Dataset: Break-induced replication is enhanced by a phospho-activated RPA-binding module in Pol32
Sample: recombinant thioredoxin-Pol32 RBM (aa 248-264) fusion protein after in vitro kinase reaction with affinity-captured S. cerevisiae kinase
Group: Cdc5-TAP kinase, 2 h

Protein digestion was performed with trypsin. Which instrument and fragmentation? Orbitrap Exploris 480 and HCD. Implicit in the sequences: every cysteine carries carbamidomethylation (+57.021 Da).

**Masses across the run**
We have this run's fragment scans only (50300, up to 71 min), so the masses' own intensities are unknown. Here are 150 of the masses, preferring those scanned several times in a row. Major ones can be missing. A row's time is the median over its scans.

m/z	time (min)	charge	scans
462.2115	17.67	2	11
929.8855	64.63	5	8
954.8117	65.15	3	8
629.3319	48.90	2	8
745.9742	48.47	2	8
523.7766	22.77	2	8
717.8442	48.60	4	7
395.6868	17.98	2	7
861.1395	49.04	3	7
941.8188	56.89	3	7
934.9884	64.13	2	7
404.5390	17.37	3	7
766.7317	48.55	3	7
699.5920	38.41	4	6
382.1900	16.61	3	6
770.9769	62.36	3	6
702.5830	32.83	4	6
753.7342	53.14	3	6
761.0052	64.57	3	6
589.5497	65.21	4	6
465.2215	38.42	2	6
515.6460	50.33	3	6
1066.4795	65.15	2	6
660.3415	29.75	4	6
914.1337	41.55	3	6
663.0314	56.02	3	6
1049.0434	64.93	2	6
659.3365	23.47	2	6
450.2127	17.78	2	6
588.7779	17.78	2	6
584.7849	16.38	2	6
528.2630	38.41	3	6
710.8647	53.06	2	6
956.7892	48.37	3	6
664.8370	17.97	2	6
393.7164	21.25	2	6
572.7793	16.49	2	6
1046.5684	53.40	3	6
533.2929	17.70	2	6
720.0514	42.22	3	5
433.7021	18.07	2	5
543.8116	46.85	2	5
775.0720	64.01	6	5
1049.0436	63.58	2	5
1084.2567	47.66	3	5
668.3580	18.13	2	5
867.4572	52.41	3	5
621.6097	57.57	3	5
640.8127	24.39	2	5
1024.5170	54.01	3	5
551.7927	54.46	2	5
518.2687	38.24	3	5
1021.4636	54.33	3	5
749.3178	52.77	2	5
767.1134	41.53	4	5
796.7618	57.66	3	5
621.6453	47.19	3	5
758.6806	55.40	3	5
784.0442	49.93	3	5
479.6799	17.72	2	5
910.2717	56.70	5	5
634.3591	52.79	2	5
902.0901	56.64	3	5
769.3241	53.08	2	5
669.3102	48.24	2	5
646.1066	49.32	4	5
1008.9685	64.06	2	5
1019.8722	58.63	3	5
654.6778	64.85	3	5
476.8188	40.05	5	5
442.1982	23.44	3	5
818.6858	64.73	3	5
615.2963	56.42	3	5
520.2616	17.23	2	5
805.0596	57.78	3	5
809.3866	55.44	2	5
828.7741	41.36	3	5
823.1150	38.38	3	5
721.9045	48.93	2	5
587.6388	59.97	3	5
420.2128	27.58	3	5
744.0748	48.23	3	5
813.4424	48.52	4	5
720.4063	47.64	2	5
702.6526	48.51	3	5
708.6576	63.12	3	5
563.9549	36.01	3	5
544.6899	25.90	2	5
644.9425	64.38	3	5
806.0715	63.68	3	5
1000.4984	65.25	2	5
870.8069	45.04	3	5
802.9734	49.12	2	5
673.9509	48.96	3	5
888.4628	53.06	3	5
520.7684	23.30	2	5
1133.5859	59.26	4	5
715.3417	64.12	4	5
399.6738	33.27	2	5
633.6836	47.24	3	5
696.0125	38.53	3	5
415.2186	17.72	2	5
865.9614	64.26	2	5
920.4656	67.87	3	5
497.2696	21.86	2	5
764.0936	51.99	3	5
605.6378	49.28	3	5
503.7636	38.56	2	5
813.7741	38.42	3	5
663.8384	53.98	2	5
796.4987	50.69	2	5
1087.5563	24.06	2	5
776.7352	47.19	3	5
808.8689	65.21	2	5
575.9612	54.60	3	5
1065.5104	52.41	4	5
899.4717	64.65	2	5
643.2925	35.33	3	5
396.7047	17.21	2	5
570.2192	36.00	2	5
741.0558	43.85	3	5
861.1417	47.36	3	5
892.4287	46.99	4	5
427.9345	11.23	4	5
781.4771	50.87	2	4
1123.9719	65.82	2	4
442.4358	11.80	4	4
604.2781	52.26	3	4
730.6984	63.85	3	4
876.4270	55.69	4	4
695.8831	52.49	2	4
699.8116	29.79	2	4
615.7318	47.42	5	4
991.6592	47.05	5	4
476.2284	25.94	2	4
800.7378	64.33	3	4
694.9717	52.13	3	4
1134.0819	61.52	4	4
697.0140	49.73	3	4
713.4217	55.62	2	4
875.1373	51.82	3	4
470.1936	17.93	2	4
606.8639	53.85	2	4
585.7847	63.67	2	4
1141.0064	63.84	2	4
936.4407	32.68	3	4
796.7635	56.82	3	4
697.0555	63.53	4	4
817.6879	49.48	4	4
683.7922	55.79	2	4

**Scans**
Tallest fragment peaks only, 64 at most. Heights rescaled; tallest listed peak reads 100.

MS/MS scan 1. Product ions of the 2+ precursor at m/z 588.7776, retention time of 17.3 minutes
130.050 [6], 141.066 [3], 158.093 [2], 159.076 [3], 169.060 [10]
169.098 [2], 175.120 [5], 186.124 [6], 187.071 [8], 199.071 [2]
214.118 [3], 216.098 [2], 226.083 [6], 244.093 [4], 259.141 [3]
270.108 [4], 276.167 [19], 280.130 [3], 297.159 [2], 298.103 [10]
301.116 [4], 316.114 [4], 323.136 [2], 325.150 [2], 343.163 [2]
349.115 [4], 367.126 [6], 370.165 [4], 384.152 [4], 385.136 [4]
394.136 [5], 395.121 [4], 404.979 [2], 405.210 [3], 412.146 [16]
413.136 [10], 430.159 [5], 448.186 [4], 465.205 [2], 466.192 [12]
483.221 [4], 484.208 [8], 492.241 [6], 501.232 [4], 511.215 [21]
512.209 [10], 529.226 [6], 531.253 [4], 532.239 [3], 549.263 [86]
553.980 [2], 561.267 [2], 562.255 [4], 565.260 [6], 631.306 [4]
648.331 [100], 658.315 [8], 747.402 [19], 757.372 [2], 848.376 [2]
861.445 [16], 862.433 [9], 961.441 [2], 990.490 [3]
Ions assigned: [(175.120, "y1 +R"), (276.167, "y2 +T"), (405.210, "y3 +E"), (492.241, "y4 +S"), (549.263, "y5 +G"), (648.331, "y6 +V"), (747.402, "y7 +V"), (861.445, "y8 +N"), (990.490, "y9 +E"), (187.071, "b2 +EG"), (316.114, "b3 +E"), (430.159, "b4 +N"), (529.226, "b5 +V"), (158.093, "y1-NH3"), (259.141, "y2-NH3"), (531.253, "y5-H2O"), (532.239, "y5-NH3"), (631.306, "y6-NH3"), (169.060, "b2-H2O"), (298.103, "b3-H2O"), (412.146, "b4-H2O"), (413.136, "b4-NH3"), (511.215, "b5-H2O"), (159.076, "a2"), (501.232, "a5"), (186.124, "internal NV-CO"), (214.118, "internal NV"), (216.098, "internal EN-CO"), (226.083, "internal EN-H2O"), (244.093, "internal EN"), (301.116, "internal GEN"), (325.150, "internal ENV-H2O"), (343.163, "internal ENV")]
Peptide call: EGENVVGSETR
Confidence: almost certain, 99%
Source protein: Protein RecA (recA, P0A7G8)

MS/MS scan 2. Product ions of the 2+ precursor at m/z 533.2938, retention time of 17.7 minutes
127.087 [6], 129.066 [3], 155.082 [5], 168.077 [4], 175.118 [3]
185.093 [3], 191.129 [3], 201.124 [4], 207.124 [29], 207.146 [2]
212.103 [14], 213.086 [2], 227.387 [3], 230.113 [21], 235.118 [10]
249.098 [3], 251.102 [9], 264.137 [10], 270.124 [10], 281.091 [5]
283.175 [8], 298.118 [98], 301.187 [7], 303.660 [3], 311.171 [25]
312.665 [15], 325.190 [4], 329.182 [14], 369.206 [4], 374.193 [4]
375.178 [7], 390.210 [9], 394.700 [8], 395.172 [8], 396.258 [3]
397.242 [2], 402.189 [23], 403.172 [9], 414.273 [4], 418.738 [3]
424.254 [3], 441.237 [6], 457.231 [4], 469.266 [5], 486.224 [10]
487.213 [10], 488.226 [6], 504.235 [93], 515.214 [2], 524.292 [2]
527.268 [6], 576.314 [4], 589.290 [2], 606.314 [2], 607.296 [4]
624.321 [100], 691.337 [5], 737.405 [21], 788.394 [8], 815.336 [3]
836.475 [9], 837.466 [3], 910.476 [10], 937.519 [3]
Ions assigned: [(175.118, "y1 +R"), (390.210, "y4 +GTG"), (527.268, "y5 +H"), (264.137, "y5(2+)"), (624.321, "y6 +P"), (312.665, "y6(2+)"), (737.405, "y7 +L"), (369.206, "y7(2+)"), (836.475, "y8 +V"), (418.738, "y8(2+)"), (937.519, "y9 +T"), (469.266, "y9(2+)"), (129.066, "b2 +GA"), (230.113, "b3 +T"), (329.182, "b4 +V"), (606.314, "y6-H2O"), (607.296, "y6-NH3"), (303.660, "y6-H2O(2+)"), (212.103, "b3-H2O"), (311.171, "b4-H2O"), (424.254, "b5-H2O"), (301.187, "a4"), (524.292, "precursor-H2O(2+)")]
Peptide call: GATVLPHGTGR
Confidence: almost certain, 99%
Source protein: Large ribosomal subunit protein uL1 (rplA, P0A7L2)

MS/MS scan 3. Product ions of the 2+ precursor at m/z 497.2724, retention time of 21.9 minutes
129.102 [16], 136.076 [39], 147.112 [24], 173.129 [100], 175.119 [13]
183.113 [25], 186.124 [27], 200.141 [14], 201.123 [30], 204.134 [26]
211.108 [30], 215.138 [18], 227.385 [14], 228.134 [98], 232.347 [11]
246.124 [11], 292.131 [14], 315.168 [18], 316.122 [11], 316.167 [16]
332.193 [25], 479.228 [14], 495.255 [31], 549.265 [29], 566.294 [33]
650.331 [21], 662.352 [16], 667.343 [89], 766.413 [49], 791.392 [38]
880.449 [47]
Ions assigned: [(147.112, "y1 +K"), (204.134, "y2 +G"), (332.193, "y3 +Q"), (495.255, "y4 +Y"), (566.294, "y5 +A"), (667.343, "y6 +T"), (766.413, "y7 +V"), (880.449, "y8 +N"), (228.134, "b2 +IN"), (662.352, "b6"), (129.102, "y1-H2O"), (186.124, "y2-H2O"), (315.168, "y3-NH3"), (549.265, "y5-NH3"), (211.108, "b2-NH3"), (200.141, "a2"), (173.129, "internal VT-CO"), (183.113, "internal VT-H2O"), (201.123, "internal VT"), (292.131, "internal YQ"), (136.076, "Imm-Y")]
Peptide call: INVTAYQGK
Confidence: almost certain, 99%
Source protein: Outer membrane lipoprotein DolP (dolP, P64598)

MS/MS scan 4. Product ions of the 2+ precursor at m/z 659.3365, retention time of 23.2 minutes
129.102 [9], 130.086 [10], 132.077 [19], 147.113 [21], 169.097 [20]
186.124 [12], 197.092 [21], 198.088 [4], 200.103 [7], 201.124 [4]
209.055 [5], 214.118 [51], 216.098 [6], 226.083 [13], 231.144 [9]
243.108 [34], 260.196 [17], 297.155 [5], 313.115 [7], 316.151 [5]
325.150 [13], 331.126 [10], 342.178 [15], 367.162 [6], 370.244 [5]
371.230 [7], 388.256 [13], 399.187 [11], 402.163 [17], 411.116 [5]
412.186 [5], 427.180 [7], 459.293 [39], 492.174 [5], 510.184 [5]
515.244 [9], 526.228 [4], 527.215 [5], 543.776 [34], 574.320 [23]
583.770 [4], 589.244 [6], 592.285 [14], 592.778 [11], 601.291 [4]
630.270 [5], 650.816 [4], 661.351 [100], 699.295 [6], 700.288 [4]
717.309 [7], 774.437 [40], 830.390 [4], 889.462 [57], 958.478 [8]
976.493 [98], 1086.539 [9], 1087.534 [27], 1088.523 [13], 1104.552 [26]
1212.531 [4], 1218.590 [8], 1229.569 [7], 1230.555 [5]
Ions assigned: [(147.113, "y1 +K"), (260.196, "y2 +I"), (388.256, "y3 +Q"), (459.293, "y4 +A"), (574.320, "y5 +D"), (661.351, "y6 +S"), (774.437, "y7 +I"), (889.462, "y8 +D"), (976.493, "y9 +S"), (1104.552, "y10 +Q"), (1218.590, "y11 +N"), (214.118, "b2 +VN"), (342.178, "b3 +Q"), (129.102, "y1-H2O"), (130.086, "y1-NH3"), (370.244, "y3-H2O"), (371.230, "y3-NH3"), (958.478, "y9-H2O"), (1086.539, "y10-H2O"), (1087.534, "y10-NH3"), (543.776, "y10-H2O(2+)"), (601.291, "y11-NH3(2+)"), (197.092, "b2-NH3"), (325.150, "b3-NH3"), (412.186, "b4-NH3"), (526.228, "b5-H2O"), (186.124, "a2"), (198.088, "internal QS-H2O"), (200.103, "internal AQ"), (201.124, "internal IS"), (216.098, "internal QS"), (243.108, "internal NQ"), (313.115, "internal QSD-H2O"), (316.151, "internal SDI"), (331.126, "internal QSD"), (402.163, "internal SDAQ")]
Peptide call: VNQSDISDAQIK
Confidence: almost certain, 99%
Source protein: Transcriptional regulator YqjI (yqjI, P64588)

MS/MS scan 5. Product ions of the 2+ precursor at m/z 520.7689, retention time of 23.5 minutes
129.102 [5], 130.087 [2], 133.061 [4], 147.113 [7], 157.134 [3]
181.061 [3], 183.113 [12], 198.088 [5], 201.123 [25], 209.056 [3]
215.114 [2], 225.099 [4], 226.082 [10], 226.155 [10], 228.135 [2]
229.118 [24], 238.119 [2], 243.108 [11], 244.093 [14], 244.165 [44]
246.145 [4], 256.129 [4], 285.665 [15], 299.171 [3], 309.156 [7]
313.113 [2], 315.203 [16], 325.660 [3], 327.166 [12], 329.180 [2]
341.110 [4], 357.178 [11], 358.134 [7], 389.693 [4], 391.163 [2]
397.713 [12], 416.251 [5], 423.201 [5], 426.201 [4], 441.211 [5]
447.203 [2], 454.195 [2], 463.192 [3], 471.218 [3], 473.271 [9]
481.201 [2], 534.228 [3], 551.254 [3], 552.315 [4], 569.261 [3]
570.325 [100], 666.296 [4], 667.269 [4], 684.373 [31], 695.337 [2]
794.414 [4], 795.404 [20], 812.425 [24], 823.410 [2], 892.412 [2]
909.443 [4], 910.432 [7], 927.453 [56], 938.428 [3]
Ions assigned: [(147.113, "y1 +K"), (244.165, "y2 +P"), (315.203, "y3 +A"), (416.251, "y4 +T"), (473.271, "y5 +G"), (570.325, "y6 +P"), (285.665, "y6(2+)"), (684.373, "y7 +N"), (812.425, "y8 +Q"), (927.453, "y9 +D"), (229.118, "b2 +ID"), (357.178, "b3 +Q"), (471.218, "b4 +N"), (129.102, "y1-H2O"), (130.087, "y1-NH3"), (226.155, "y2-H2O"), (228.135, "y5-H2O(2+)"), (552.315, "y6-H2O"), (794.414, "y8-H2O"), (795.404, "y8-NH3"), (397.713, "y8-H2O(2+)"), (909.443, "y9-H2O"), (910.432, "y9-NH3"), (454.195, "b4-NH3"), (201.123, "a2"), (329.180, "a3"), (215.114, "internal QN-CO"), (238.119, "internal PGT-H2O"), (243.108, "internal QN"), (244.093, "internal DQ"), (256.129, "internal PGT"), (327.166, "internal PGTA"), (358.134, "internal DQN")]
Peptide call: IDQNPGTAPK
Confidence: highly likely, 90%
Source protein: Thioredoxin 1 (trxA, P0AA27)

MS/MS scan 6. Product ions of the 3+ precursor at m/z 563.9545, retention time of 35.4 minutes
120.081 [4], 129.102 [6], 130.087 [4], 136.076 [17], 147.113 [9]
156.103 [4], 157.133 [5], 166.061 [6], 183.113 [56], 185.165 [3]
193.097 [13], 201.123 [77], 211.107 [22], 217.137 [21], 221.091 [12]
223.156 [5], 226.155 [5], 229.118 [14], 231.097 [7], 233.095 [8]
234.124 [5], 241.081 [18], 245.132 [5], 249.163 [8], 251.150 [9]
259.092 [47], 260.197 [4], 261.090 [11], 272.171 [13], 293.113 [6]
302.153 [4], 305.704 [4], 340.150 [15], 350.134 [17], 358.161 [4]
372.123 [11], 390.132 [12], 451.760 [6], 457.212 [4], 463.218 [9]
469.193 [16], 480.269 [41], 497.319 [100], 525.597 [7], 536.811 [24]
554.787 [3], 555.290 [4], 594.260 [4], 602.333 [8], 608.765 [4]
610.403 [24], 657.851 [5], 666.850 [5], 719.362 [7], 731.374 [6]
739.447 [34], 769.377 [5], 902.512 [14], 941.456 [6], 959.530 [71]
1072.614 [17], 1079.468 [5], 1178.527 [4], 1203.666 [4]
Ions assigned: [(272.171, "y2 +PR"), (497.319, "y4 +PK"), (249.163, "y4(2+)"), (610.403, "y5 +I"), (305.704, "y5(2+)"), (739.447, "y6 +E"), (902.512, "y7 +Y"), (451.760, "y7(2+)"), (959.530, "y8 +G"), (480.269, "y8(2+)"), (1072.614, "y9 +I"), (536.811, "y9(2+)"), (1203.666, "y10 +M"), (602.333, "y10(2+)"), (666.850, "y11(2+) +E"), (731.374, "y12(2+) +E"), (229.118, "b2 +EV"), (358.161, "b3 +E"), (657.851, "y11-H2O(2+)"), (211.107, "b2-H2O"), (340.150, "b3-H2O"), (469.193, "b4-H2O"), (201.123, "a2"), (193.097, "internal GY-CO"), (217.137, "internal MI-CO"), (221.091, "internal GY"), (226.155, "internal PK"), (231.097, "internal EE-CO"), (233.095, "internal EM-CO"), (241.081, "internal EE-H2O"), (245.132, "internal MI"), (259.092, "internal EE"), (261.090, "internal EM"), (293.113, "internal YE"), (302.153, "internal MIG"), (350.134, "internal GYE"), (372.123, "internal EEM-H2O"), (390.132, "internal EEM"), (463.218, "internal IGYE"), (136.076, "Imm-Y")]
Peptide call: EVEEMIGYEIPKPR
Confidence: almost certain, 99%
Source protein: Phosphoenolpyruvate-dependent phosphotransferase system (ptsP, P37177)

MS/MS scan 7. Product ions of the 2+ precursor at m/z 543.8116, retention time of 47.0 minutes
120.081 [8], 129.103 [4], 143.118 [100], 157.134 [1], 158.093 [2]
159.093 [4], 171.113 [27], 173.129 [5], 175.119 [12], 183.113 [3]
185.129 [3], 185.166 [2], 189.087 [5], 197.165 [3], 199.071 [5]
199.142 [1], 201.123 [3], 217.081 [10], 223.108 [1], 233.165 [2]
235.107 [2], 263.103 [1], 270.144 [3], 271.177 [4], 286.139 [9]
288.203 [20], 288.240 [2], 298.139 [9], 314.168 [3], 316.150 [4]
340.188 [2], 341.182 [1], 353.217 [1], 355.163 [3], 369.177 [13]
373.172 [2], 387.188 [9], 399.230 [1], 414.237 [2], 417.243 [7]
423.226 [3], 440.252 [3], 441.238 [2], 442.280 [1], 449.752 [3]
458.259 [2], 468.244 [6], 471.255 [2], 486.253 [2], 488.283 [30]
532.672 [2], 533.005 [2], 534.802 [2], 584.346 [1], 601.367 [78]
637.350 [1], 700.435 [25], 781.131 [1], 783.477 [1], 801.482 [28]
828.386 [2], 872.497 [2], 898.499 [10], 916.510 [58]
Ions assigned: [(175.119, "y1 +R"), (288.203, "y2 +L"), (417.243, "y3 +E"), (488.283, "y4 +A"), (601.367, "y5 +L"), (700.435, "y6 +V"), (801.482, "y7 +T"), (916.510, "y8 +D"), (171.113, "b2 +GI"), (286.139, "b3 +D"), (387.188, "b4 +T"), (486.253, "b5 +V"), (158.093, "y1-NH3"), (271.177, "y2-NH3"), (471.255, "y4-NH3"), (584.346, "y5-NH3"), (783.477, "y7-H2O"), (898.499, "y8-H2O"), (449.752, "y8-H2O(2+)"), (369.177, "b4-H2O"), (468.244, "b5-H2O"), (143.118, "a2"), (458.259, "a5"), (534.802, "precursor-H2O(2+)"), (157.134, "internal LA-CO"), (173.129, "internal TV-CO"), (183.113, "internal TV-H2O"), (185.129, "internal LA"), (189.087, "internal DT-CO"), (199.071, "internal DT-H2O"), (201.123, "internal TV"), (217.081, "internal DT"), (298.139, "internal DTV-H2O"), (314.168, "internal LAE"), (316.150, "internal DTV")]
Peptide call: GIDTVLAELR
Confidence: almost certain, 99%
Source protein: Large ribosomal subunit protein bL28 (rpmB, P0A7M4)

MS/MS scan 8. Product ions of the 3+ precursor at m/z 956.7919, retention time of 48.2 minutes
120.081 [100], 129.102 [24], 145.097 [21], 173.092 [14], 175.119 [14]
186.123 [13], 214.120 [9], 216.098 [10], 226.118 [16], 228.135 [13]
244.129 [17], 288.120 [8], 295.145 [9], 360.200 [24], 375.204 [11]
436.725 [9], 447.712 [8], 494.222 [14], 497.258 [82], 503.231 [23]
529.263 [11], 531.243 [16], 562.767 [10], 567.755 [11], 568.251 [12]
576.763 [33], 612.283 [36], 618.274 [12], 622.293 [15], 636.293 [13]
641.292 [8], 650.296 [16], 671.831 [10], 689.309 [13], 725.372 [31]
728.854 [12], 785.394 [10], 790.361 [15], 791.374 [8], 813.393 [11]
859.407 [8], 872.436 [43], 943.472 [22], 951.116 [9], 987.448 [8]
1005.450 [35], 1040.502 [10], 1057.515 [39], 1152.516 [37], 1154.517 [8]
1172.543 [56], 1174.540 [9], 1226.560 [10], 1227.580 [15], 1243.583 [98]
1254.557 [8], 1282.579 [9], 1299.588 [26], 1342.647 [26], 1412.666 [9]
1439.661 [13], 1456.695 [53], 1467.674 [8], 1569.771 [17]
Ions assigned: [(175.119, "y1 +R"), (360.200, "y3 +GQ"), (497.258, "y4 +H"), (612.283, "y5 +D"), (725.372, "y6 +L"), (872.436, "y7 +F"), (436.725, "y7(2+)"), (943.472, "y8 +A"), (1057.515, "y9 +N"), (529.263, "y9(2+)"), (1172.543, "y10 +D"), (1243.583, "y11 +A"), (622.293, "y11(2+)"), (1342.647, "y12 +V"), (671.831, "y12(2+)"), (1456.695, "y13 +N"), (728.854, "y13(2+)"), (1569.771, "y14 +I"), (785.394, "y14(2+)"), (173.092, "b2 +TA"), (288.120, "b3 +D"), (531.243, "b5 +KD"), (618.274, "b6 +S"), (689.309, "b7 +A"), (790.361, "b8 +T"), (1005.450, "b10 +SQ"), (503.231, "b10(2+)"), (1152.516, "b11 +F"), (576.763, "b11(2+)"), (1299.588, "b12 +F"), (650.296, "b12(2+)"), (1412.666, "b13 +I"), (813.393, "b15(2+) +NV"), (1040.502, "y9-NH3"), (1226.560, "y11-NH3"), (1439.661, "y13-NH3"), (987.448, "b10-H2O"), (494.222, "b10-H2O(2+)"), (567.755, "b11-H2O(2+)"), (568.251, "b11-NH3(2+)"), (1282.579, "b12-NH3"), (641.292, "b12-H2O(2+)"), (145.097, "a2"), (951.116, "precursor-NH3(3+)"), (186.123, "internal NV-CO"), (214.120, "internal NV"), (216.098, "internal SQ"), (228.135, "internal IN"), (244.129, "internal DK"), (295.145, "internal FF"), (375.204, "internal FIN"), (120.081, "Imm-F")]
Peptide call: TADKDSATSQFFINVADNAFLDHGQR
Confidence: almost certain, 99%
Source protein: Peptidyl-prolyl cis-trans isomerase A (ppiA, P0AFL5)

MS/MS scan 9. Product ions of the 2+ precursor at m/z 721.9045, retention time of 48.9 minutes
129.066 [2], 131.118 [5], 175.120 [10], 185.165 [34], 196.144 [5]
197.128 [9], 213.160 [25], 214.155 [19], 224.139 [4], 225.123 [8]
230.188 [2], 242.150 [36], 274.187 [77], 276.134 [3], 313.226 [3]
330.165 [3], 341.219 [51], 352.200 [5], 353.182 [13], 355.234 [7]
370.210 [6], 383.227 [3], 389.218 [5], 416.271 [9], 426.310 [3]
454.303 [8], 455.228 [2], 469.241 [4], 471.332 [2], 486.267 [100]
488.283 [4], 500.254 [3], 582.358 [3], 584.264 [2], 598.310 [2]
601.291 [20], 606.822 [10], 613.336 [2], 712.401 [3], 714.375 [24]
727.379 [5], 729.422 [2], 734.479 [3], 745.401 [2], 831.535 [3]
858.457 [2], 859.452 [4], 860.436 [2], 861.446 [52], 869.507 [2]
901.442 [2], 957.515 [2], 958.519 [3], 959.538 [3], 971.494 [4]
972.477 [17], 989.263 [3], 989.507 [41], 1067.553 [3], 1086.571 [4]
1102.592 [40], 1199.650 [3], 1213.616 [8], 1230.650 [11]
Ions assigned: [(175.120, "y1 +R"), (274.187, "y2 +V"), (389.218, "y3 +D"), (486.267, "y4 +P"), (601.291, "y5 +D"), (714.375, "y6 +I"), (861.446, "y7 +F"), (989.507, "y8 +Q"), (1102.592, "y9 +L"), (1230.650, "y10 +Q"), (213.160, "b2 +VL"), (341.219, "b3 +Q"), (454.303, "b4 +L"), (582.358, "b5 +Q"), (729.422, "b6 +F"), (469.241, "y4-NH3"), (584.264, "y5-NH3"), (971.494, "y8-H2O"), (972.477, "y8-NH3"), (1213.616, "y10-NH3"), (606.822, "y10-H2O(2+)"), (712.401, "b6-NH3"), (185.165, "a2"), (313.226, "a3"), (426.310, "a4"), (214.155, "internal LQ-CO"), (242.150, "internal LQ"), (276.134, "internal QF"), (355.234, "internal LQL"), (370.210, "internal QLQ")]
Peptide call: VLQLQFIDPDVR
Confidence: almost certain, 99%
Source protein: UPF0227 protein YcfP (ycfP, P0A8E3)

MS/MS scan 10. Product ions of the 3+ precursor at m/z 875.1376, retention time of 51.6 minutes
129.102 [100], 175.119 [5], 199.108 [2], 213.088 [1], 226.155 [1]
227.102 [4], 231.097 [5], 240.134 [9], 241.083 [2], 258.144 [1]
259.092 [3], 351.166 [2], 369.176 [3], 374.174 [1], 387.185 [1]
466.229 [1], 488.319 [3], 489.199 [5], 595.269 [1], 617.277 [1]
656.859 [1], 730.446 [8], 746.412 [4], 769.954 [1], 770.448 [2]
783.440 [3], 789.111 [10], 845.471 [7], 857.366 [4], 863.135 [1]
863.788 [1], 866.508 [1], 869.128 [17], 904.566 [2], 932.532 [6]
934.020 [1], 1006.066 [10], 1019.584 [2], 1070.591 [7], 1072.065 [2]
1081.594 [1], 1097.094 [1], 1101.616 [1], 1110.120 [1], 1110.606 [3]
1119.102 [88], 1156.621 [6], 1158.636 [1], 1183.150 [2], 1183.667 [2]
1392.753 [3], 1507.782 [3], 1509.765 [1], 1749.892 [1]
Ions assigned: [(175.119, "y1 +R"), (488.319, "y4 +LTV"), (730.446, "y6 +LE"), (845.471, "y7 +D"), (1156.621, "y10 +PVD"), (656.859, "y11(2+) +R"), (769.954, "y13(2+) +LL"), (932.532, "y16(2+) +DPI"), (1006.066, "y17(2+) +F"), (1070.591, "y18(2+) +E"), (1119.102, "y19(2+) +P"), (746.412, "y19(3+)"), (1183.150, "y20(2+) +K"), (789.111, "y20(3+)"), (259.092, "b2 +EE"), (387.185, "b3 +K"), (866.508, "y15-NH3(2+)"), (1110.120, "y19-H2O(2+)"), (1110.606, "y19-NH3(2+)"), (241.083, "b2-H2O"), (369.176, "b3-H2O"), (466.229, "b4-H2O"), (595.269, "b5-H2O"), (857.366, "b7-H2O"), (231.097, "a2"), (869.128, "precursor-H2O(3+)"), (199.108, "internal PE-CO"), (213.088, "internal DP"), (226.155, "internal KP"), (227.102, "internal PE"), (240.134, "internal EK-H2O"), (258.144, "internal EK"), (374.174, "internal PEF"), (489.199, "internal PEFD")]
Peptide call: EEKPEFDPILLRPVDDLELTVR
Confidence: almost certain, 99%
Source protein: DNA-directed RNA polymerase subunit alpha (rpoA, P0A7Z6)

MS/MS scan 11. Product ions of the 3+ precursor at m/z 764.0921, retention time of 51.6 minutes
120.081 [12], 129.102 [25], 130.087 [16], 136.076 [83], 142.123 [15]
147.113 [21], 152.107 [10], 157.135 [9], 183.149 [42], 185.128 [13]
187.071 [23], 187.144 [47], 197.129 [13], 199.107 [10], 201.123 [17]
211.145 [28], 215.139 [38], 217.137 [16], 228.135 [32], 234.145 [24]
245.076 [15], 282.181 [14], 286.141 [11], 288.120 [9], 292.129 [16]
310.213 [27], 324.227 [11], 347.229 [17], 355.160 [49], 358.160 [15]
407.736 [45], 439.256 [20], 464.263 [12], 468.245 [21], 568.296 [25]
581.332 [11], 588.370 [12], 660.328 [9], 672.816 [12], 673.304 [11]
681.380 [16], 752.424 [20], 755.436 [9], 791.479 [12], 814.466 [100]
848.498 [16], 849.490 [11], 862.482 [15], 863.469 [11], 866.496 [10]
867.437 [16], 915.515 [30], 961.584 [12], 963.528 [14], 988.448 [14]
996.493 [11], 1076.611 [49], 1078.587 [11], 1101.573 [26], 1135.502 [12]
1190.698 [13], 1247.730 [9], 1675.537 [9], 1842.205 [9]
Ions assigned: [(147.113, "y1 +K"), (234.145, "y2 +S"), (347.229, "y3 +L"), (588.370, "y5 +QI"), (814.466, "y7 +PE"), (407.736, "y7(2+)"), (915.515, "y8 +T"), (1101.573, "y10 +GE"), (215.139, "b2 +LT"), (791.479, "b7"), (848.498, "b8 +G"), (961.584, "b9 +I"), (1076.611, "b10 +D"), (129.102, "y1-H2O"), (130.087, "y1-NH3"), (197.129, "b2-H2O"), (310.213, "b3-H2O"), (963.528, "b18-H2O(2+)"), (187.144, "a2"), (286.141, "internal GID"), (288.120, "internal GET"), (355.160, "internal PEQ"), (464.263, "internal LVNH"), (468.245, "internal PEQI"), (581.332, "internal PEQIL")]
Peptide call: LTLVNHLGIDLGETPEQILSK
Confidence: almost certain, 99%
Source protein: Quinone-dependent D-lactate dehydrogenase (dld, P06149)

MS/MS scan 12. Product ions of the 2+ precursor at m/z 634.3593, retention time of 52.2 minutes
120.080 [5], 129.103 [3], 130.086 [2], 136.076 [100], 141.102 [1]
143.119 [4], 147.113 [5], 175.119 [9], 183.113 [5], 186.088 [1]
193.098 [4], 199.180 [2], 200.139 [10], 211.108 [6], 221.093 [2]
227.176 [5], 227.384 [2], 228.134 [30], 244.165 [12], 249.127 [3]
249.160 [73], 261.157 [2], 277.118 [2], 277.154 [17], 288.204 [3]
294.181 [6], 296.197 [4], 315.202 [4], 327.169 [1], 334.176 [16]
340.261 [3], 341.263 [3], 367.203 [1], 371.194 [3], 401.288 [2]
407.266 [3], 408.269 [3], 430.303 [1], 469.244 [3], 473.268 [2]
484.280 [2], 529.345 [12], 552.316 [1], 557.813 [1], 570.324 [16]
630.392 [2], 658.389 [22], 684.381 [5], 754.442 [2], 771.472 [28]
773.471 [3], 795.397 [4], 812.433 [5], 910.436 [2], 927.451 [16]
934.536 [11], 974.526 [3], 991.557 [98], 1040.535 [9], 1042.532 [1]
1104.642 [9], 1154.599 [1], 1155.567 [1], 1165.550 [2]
Ions assigned: [(175.119, "y1 +R"), (288.204, "y2 +L"), (401.288, "y3 +L"), (529.345, "y4 +Q"), (658.389, "y5 +E"), (771.472, "y6 +L"), (934.536, "y7 +Y"), (991.557, "y8 +G"), (1104.642, "y9 +L"), (277.154, "b2 +YL"), (334.176, "b3 +G"), (754.442, "y6-NH3"), (974.526, "y8-NH3"), (249.160, "a2"), (193.098, "internal GY-CO"), (199.180, "internal LL-CO"), (221.093, "internal GY"), (227.176, "internal LL"), (371.194, "internal LEQ"), (484.280, "internal LEQL"), (136.076, "Imm-Y")]
Peptide call: YLGYLEQLLR
Confidence: highly likely, 90%
Source protein: Alpha-S1-casein (CSN1S1, P02662, Bos taurus), a common contaminant
Another precursor seems to contribute: LNIDQNPGTAPK, charge 2, m/z 634.33; its peaks: y1 147.113, b2 228.134, y2 244.165, y3 315.202, y5 473.268, y6 570.324, b7 795.397, y9 927.451, y10 1040.535

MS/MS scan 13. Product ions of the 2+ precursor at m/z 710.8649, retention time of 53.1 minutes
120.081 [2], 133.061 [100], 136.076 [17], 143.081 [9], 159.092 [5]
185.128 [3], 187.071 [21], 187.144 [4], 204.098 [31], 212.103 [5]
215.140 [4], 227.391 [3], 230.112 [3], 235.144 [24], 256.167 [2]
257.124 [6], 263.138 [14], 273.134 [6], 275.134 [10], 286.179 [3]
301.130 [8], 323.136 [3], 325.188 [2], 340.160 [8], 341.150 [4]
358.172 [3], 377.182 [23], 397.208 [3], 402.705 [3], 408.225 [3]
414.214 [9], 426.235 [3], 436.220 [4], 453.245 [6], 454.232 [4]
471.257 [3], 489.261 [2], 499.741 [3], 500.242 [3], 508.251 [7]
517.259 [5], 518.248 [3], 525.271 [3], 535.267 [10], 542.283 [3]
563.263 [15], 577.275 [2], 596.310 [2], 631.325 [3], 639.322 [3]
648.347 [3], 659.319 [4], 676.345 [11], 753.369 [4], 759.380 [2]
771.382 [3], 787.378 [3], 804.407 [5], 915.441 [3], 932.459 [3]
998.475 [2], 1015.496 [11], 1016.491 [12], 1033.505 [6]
Ions assigned: [(133.061, "y1 +N"), (204.098, "y2 +A"), (275.134, "y3 +A"), (489.261, "y5 +TI"), (263.138, "b2 +YV"), (377.182, "b3 +N"), (563.263, "b4 +W"), (676.345, "b5 +I"), (804.407, "b6 +Q"), (932.459, "b7 +Q"), (1033.505, "b8 +T"), (187.071, "y2-NH3"), (257.124, "y3-H2O"), (471.257, "y5-H2O"), (659.319, "b5-NH3"), (787.378, "b6-NH3"), (915.441, "b7-NH3"), (1015.496, "b8-H2O"), (1016.491, "b8-NH3"), (235.144, "a2"), (535.267, "a4"), (648.347, "a5"), (143.081, "internal AA"), (185.128, "internal IA"), (187.144, "internal TI-CO"), (212.103, "internal QT-H2O"), (215.140, "internal TI"), (230.112, "internal QT"), (256.167, "internal IAA"), (273.134, "internal NW-CO"), (286.179, "internal TIA"), (301.130, "internal NW"), (340.160, "internal QQT-H2O"), (358.172, "internal QQT"), (414.214, "internal NWI"), (136.076, "Imm-Y"), (159.092, "Imm-W")]
Peptide call: YVNWIQQTIAAN
Confidence: almost certain, 99%
Source protein: Trypsin (P00761, Sus scrofa), a common contaminant

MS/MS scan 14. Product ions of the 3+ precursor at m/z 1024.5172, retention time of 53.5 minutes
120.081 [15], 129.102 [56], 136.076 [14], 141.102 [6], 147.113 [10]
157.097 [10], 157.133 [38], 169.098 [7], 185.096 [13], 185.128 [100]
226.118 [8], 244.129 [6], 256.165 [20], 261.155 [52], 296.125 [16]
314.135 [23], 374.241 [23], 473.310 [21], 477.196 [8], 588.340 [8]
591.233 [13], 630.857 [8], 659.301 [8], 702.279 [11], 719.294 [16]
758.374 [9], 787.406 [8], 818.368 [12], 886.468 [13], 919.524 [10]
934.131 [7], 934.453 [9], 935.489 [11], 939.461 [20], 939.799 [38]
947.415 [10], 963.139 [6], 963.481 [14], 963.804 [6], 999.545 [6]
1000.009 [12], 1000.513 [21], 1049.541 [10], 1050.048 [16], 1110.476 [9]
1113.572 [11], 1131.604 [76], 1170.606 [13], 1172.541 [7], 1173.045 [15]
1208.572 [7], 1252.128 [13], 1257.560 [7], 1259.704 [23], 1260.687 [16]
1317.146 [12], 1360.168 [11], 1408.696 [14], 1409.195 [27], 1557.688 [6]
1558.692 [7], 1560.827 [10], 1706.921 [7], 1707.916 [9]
Ions assigned: [(147.113, "y1 +K"), (261.155, "y2 +N"), (374.241, "y3 +I"), (473.310, "y4 +V"), (588.340, "y5 +D"), (919.524, "y8 +LFA"), (1131.604, "y10 +PD"), (1259.704, "y11 +K"), (1706.921, "y15"), (935.489, "y16(2+) +Y"), (1000.009, "y17(2+) +E"), (1049.541, "y18(2+) +V"), (1113.572, "y19(2+) +Q"), (1170.606, "y20(2+) +N"), (1252.128, "y21(2+) +Y"), (1360.168, "y23(2+) +SE"), (1408.696, "y24(2+) +P"), (939.461, "y24(3+)"), (963.139, "y25(3+) +A"), (185.128, "b2 +LA"), (256.165, "b3 +A"), (129.102, "y1-H2O"), (244.129, "y2-NH3"), (157.133, "a2"), (141.102, "internal AP-CO"), (169.098, "internal AP"), (296.125, "internal PSE-H2O"), (314.135, "internal PSE"), (477.196, "internal PSEY"), (659.301, "internal PDLFAD"), (719.294, "internal PSEYNQ"), (120.081, "Imm-F"), (136.076, "Imm-Y"), (939.799, "y24(3+) iso1"), (963.481, "y25(3+) iso1"), (1000.513, "y17(2+) iso1"), (1050.048, "y18(2+) iso1"), (1409.195, "y24(2+) iso1"), (1707.916, "y15 iso1")]
Peptide call: LAAPSEYNQVEYFSNVKPDLFADVINK
Confidence: almost certain, 99%
Source protein: Cytochrome bo(3) ubiquinol oxidase subunit 2 (cyoA, P0ABJ1)

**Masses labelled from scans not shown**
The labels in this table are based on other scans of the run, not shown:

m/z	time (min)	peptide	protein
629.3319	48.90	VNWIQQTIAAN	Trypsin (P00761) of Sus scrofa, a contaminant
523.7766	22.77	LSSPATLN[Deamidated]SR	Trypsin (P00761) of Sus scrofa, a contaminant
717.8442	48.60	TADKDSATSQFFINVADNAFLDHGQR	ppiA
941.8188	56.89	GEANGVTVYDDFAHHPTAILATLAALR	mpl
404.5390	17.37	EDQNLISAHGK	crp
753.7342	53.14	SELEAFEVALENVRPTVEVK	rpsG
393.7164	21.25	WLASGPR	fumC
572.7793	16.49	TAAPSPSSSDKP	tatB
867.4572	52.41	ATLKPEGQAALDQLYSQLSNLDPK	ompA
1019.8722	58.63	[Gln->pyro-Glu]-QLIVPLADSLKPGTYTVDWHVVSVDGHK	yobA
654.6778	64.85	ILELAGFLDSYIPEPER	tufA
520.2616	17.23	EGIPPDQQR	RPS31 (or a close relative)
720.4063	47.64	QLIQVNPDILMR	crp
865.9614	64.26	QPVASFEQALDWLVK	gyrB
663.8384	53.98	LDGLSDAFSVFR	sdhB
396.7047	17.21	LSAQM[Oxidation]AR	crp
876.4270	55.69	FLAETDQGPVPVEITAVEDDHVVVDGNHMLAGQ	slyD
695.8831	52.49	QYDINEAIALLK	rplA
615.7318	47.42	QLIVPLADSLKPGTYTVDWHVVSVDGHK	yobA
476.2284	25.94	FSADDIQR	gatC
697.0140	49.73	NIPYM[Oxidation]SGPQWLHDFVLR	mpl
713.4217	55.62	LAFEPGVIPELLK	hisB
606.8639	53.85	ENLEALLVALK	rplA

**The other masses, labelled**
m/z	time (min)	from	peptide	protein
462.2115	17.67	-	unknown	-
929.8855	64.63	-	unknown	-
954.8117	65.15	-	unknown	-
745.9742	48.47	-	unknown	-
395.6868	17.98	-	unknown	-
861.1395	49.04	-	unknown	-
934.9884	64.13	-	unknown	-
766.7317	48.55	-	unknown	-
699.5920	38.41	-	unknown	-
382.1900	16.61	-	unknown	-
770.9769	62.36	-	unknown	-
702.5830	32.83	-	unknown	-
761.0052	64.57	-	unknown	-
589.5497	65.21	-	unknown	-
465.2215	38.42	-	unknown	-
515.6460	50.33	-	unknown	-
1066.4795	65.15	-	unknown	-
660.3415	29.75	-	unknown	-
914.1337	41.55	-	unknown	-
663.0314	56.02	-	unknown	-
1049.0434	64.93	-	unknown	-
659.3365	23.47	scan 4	VNQSDISDAQIK	yqjI
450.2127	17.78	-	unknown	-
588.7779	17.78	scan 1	EGENVVGSETR	recA
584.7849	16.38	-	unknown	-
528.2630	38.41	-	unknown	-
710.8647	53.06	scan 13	YVNWIQQTIAAN	Trypsin (P00761) of Sus scrofa, a contaminant
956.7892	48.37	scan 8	TADKDSATSQFFINVADNAFLDHGQR	ppiA
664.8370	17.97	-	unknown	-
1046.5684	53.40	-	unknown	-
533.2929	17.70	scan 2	GATVLPHGTGR	rplA
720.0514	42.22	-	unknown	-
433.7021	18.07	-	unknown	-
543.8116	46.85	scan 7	GIDTVLAELR	rpmB
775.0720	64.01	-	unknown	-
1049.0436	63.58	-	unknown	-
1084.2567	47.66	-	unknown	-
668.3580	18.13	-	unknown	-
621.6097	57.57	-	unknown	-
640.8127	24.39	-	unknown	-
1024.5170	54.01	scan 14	LAAPSEYNQVEYFSNVKPDLFADVINK	cyoA
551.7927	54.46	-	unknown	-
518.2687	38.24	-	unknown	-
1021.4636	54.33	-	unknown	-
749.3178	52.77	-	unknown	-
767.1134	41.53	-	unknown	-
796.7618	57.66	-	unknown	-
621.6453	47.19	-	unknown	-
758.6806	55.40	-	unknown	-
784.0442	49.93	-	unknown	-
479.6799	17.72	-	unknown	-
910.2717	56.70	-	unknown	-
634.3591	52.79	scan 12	YLGYLEQLLR	CSN1S1 of Bos taurus, a contaminant
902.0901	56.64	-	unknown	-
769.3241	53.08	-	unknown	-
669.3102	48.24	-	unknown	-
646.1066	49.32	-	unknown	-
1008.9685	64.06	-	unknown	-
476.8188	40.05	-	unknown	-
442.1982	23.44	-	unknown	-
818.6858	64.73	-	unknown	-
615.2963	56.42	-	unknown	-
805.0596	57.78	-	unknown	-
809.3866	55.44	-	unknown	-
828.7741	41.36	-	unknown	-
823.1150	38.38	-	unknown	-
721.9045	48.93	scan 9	VLQLQFIDPDVR	ycfP
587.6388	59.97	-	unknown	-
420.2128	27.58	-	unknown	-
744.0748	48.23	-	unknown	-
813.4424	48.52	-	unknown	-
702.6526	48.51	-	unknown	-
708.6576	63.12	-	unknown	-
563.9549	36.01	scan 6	EVEEMIGYEIPKPR	ptsP
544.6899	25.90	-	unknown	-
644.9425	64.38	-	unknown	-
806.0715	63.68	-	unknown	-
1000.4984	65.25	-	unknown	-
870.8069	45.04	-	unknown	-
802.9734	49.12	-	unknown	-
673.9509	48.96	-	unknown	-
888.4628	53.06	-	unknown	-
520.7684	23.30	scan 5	IDQNPGTAPK	trxA
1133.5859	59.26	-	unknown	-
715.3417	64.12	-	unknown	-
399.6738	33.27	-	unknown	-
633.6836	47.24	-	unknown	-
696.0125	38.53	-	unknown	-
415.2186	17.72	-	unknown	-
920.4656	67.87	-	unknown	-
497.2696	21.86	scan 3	INVTAYQGK	dolP
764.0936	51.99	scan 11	LTLVNHLGIDLGETPEQILSK	dld
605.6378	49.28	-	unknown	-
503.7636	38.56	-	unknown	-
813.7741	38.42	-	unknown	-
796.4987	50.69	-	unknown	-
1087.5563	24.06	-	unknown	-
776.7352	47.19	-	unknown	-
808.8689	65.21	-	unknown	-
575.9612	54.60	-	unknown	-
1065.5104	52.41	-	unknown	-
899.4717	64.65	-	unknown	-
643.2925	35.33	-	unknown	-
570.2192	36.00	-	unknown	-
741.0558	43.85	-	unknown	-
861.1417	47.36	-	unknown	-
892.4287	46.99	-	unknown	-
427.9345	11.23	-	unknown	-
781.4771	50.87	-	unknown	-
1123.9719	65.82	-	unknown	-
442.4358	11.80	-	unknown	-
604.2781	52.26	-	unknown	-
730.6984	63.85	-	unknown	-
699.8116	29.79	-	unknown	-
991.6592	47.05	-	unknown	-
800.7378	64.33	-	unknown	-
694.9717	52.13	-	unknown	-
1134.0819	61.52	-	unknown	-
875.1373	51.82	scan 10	EEKPEFDPILLRPVDDLELTVR	rpoA
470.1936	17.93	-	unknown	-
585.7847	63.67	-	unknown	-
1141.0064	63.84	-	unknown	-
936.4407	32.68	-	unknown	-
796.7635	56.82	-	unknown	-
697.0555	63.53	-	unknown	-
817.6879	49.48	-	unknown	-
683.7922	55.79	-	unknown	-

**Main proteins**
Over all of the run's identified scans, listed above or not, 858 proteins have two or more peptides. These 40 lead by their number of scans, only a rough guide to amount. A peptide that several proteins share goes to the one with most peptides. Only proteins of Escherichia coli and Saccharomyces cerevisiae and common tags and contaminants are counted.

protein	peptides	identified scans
Thioredoxin 1 (trxA, P0AA27)	57	1045
cAMP-activated global transcriptional regulator CRP (crp, P0ACK0)	59	255
UDP-N-acetylmuramate--L-alanyl-gamma-D-glutamyl-meso-2,6-diaminoheptandioate ligase (mpl, P37773)	58	158
Phosphoenolpyruvate-dependent phosphotransferase system (ptsP, P37177)	82	144
FKBP-type peptidyl-prolyl cis-trans isomerase SlyD (slyD, P0A9L1)	23	136
Bifunctional uridylyltransferase/uridylyl-removing enzyme (glnD, P27249)	65	124
Trypsin (P00761, Sus scrofa), a common contaminant	32	93
Aerobic glycerol-3-phosphate dehydrogenase (glpD, P13035)	45	81
Peptidyl-prolyl cis-trans isomerase A (ppiA, P0AFL5)	29	71
Enolase 2 (ENO2, P00925, Saccharomyces cerevisiae)	33	70
Chaperone protein DnaK (dnaK, P0A6Z0)	45	64
Bifunctional polymyxin resistance protein ArnA (arnA, P77398)	45	55
Peptidyl-prolyl cis-trans isomerase B (ppiB, P23869)	24	52
Ferric uptake regulation protein (fur, P0A9B1)	25	49
Pyruvate dehydrogenase E1 component (aceE, P0AFG9)	41	46
PTS system galactitol-specific EIIA component (gatA, P69814)	25	46
Quinone-dependent D-lactate dehydrogenase (dld, P06149)	29	45
23S rRNA (guanine(745)-N(1))-methyltransferase (rlmA, P36999)	26	45
Polyribonucleotide nucleotidyltransferase (pnp, Q8X9M3)	25	44
Elongation factor Tu (tufA, P0A6N3)	27	42
ATP synthase subunit alpha (atpA, P0ABB2)	31	41
Dihydrolipoyllysine-residue acetyltransferase component of pyruvate dehydrogenase complex (aceF, P06959)	31	41
Bifunctional aldehyde-alcohol dehydrogenase AdhE (adhE, P0A9Q8)	29	41
Transcription termination factor Rho (rho, P0AG32)	29	40
Pyruvate decarboxylase isozyme 1 (PDC1, P06169, Saccharomyces cerevisiae)	25	39
Ribosomal small subunit pseudouridine synthase A (rsuA, P0AA45)	21	38
UPF0047 protein YjbQ (yjbQ, P0AF49)	21	36
Phosphoglycerate kinase (PGK1, P00560, Saccharomyces cerevisiae)	27	35
Elongation factor 2 (EFT1, P32324, Saccharomyces cerevisiae)	28	34
Translation initiation factor IF-2 (infB, P0A706)	27	33
DNA gyrase subunit B (gyrB, P0AES7)	23	33
ATP synthase subunit beta (atpD, P0ABB6)	22	33
Ribonuclease E (rne, P21513)	27	32
Tol-Pal system protein TolB (tolB, P0A857)	21	31
2-oxoglutarate dehydrogenase E1 component (sucA, P0AFG5)	25	29
tRNA (guanine-N(7)-)-methyltransferase (trmB, P0A8I6)	19	29
Heat shock protein SSA1 (SSA1, P10591, Saccharomyces cerevisiae)	19	29
Outer membrane protein A (ompA, P0A911)	14	29
Nickel-responsive regulator (nikR, P0A6Z8)	14	29
Protein YobA (yobA, P0AA57)	10	29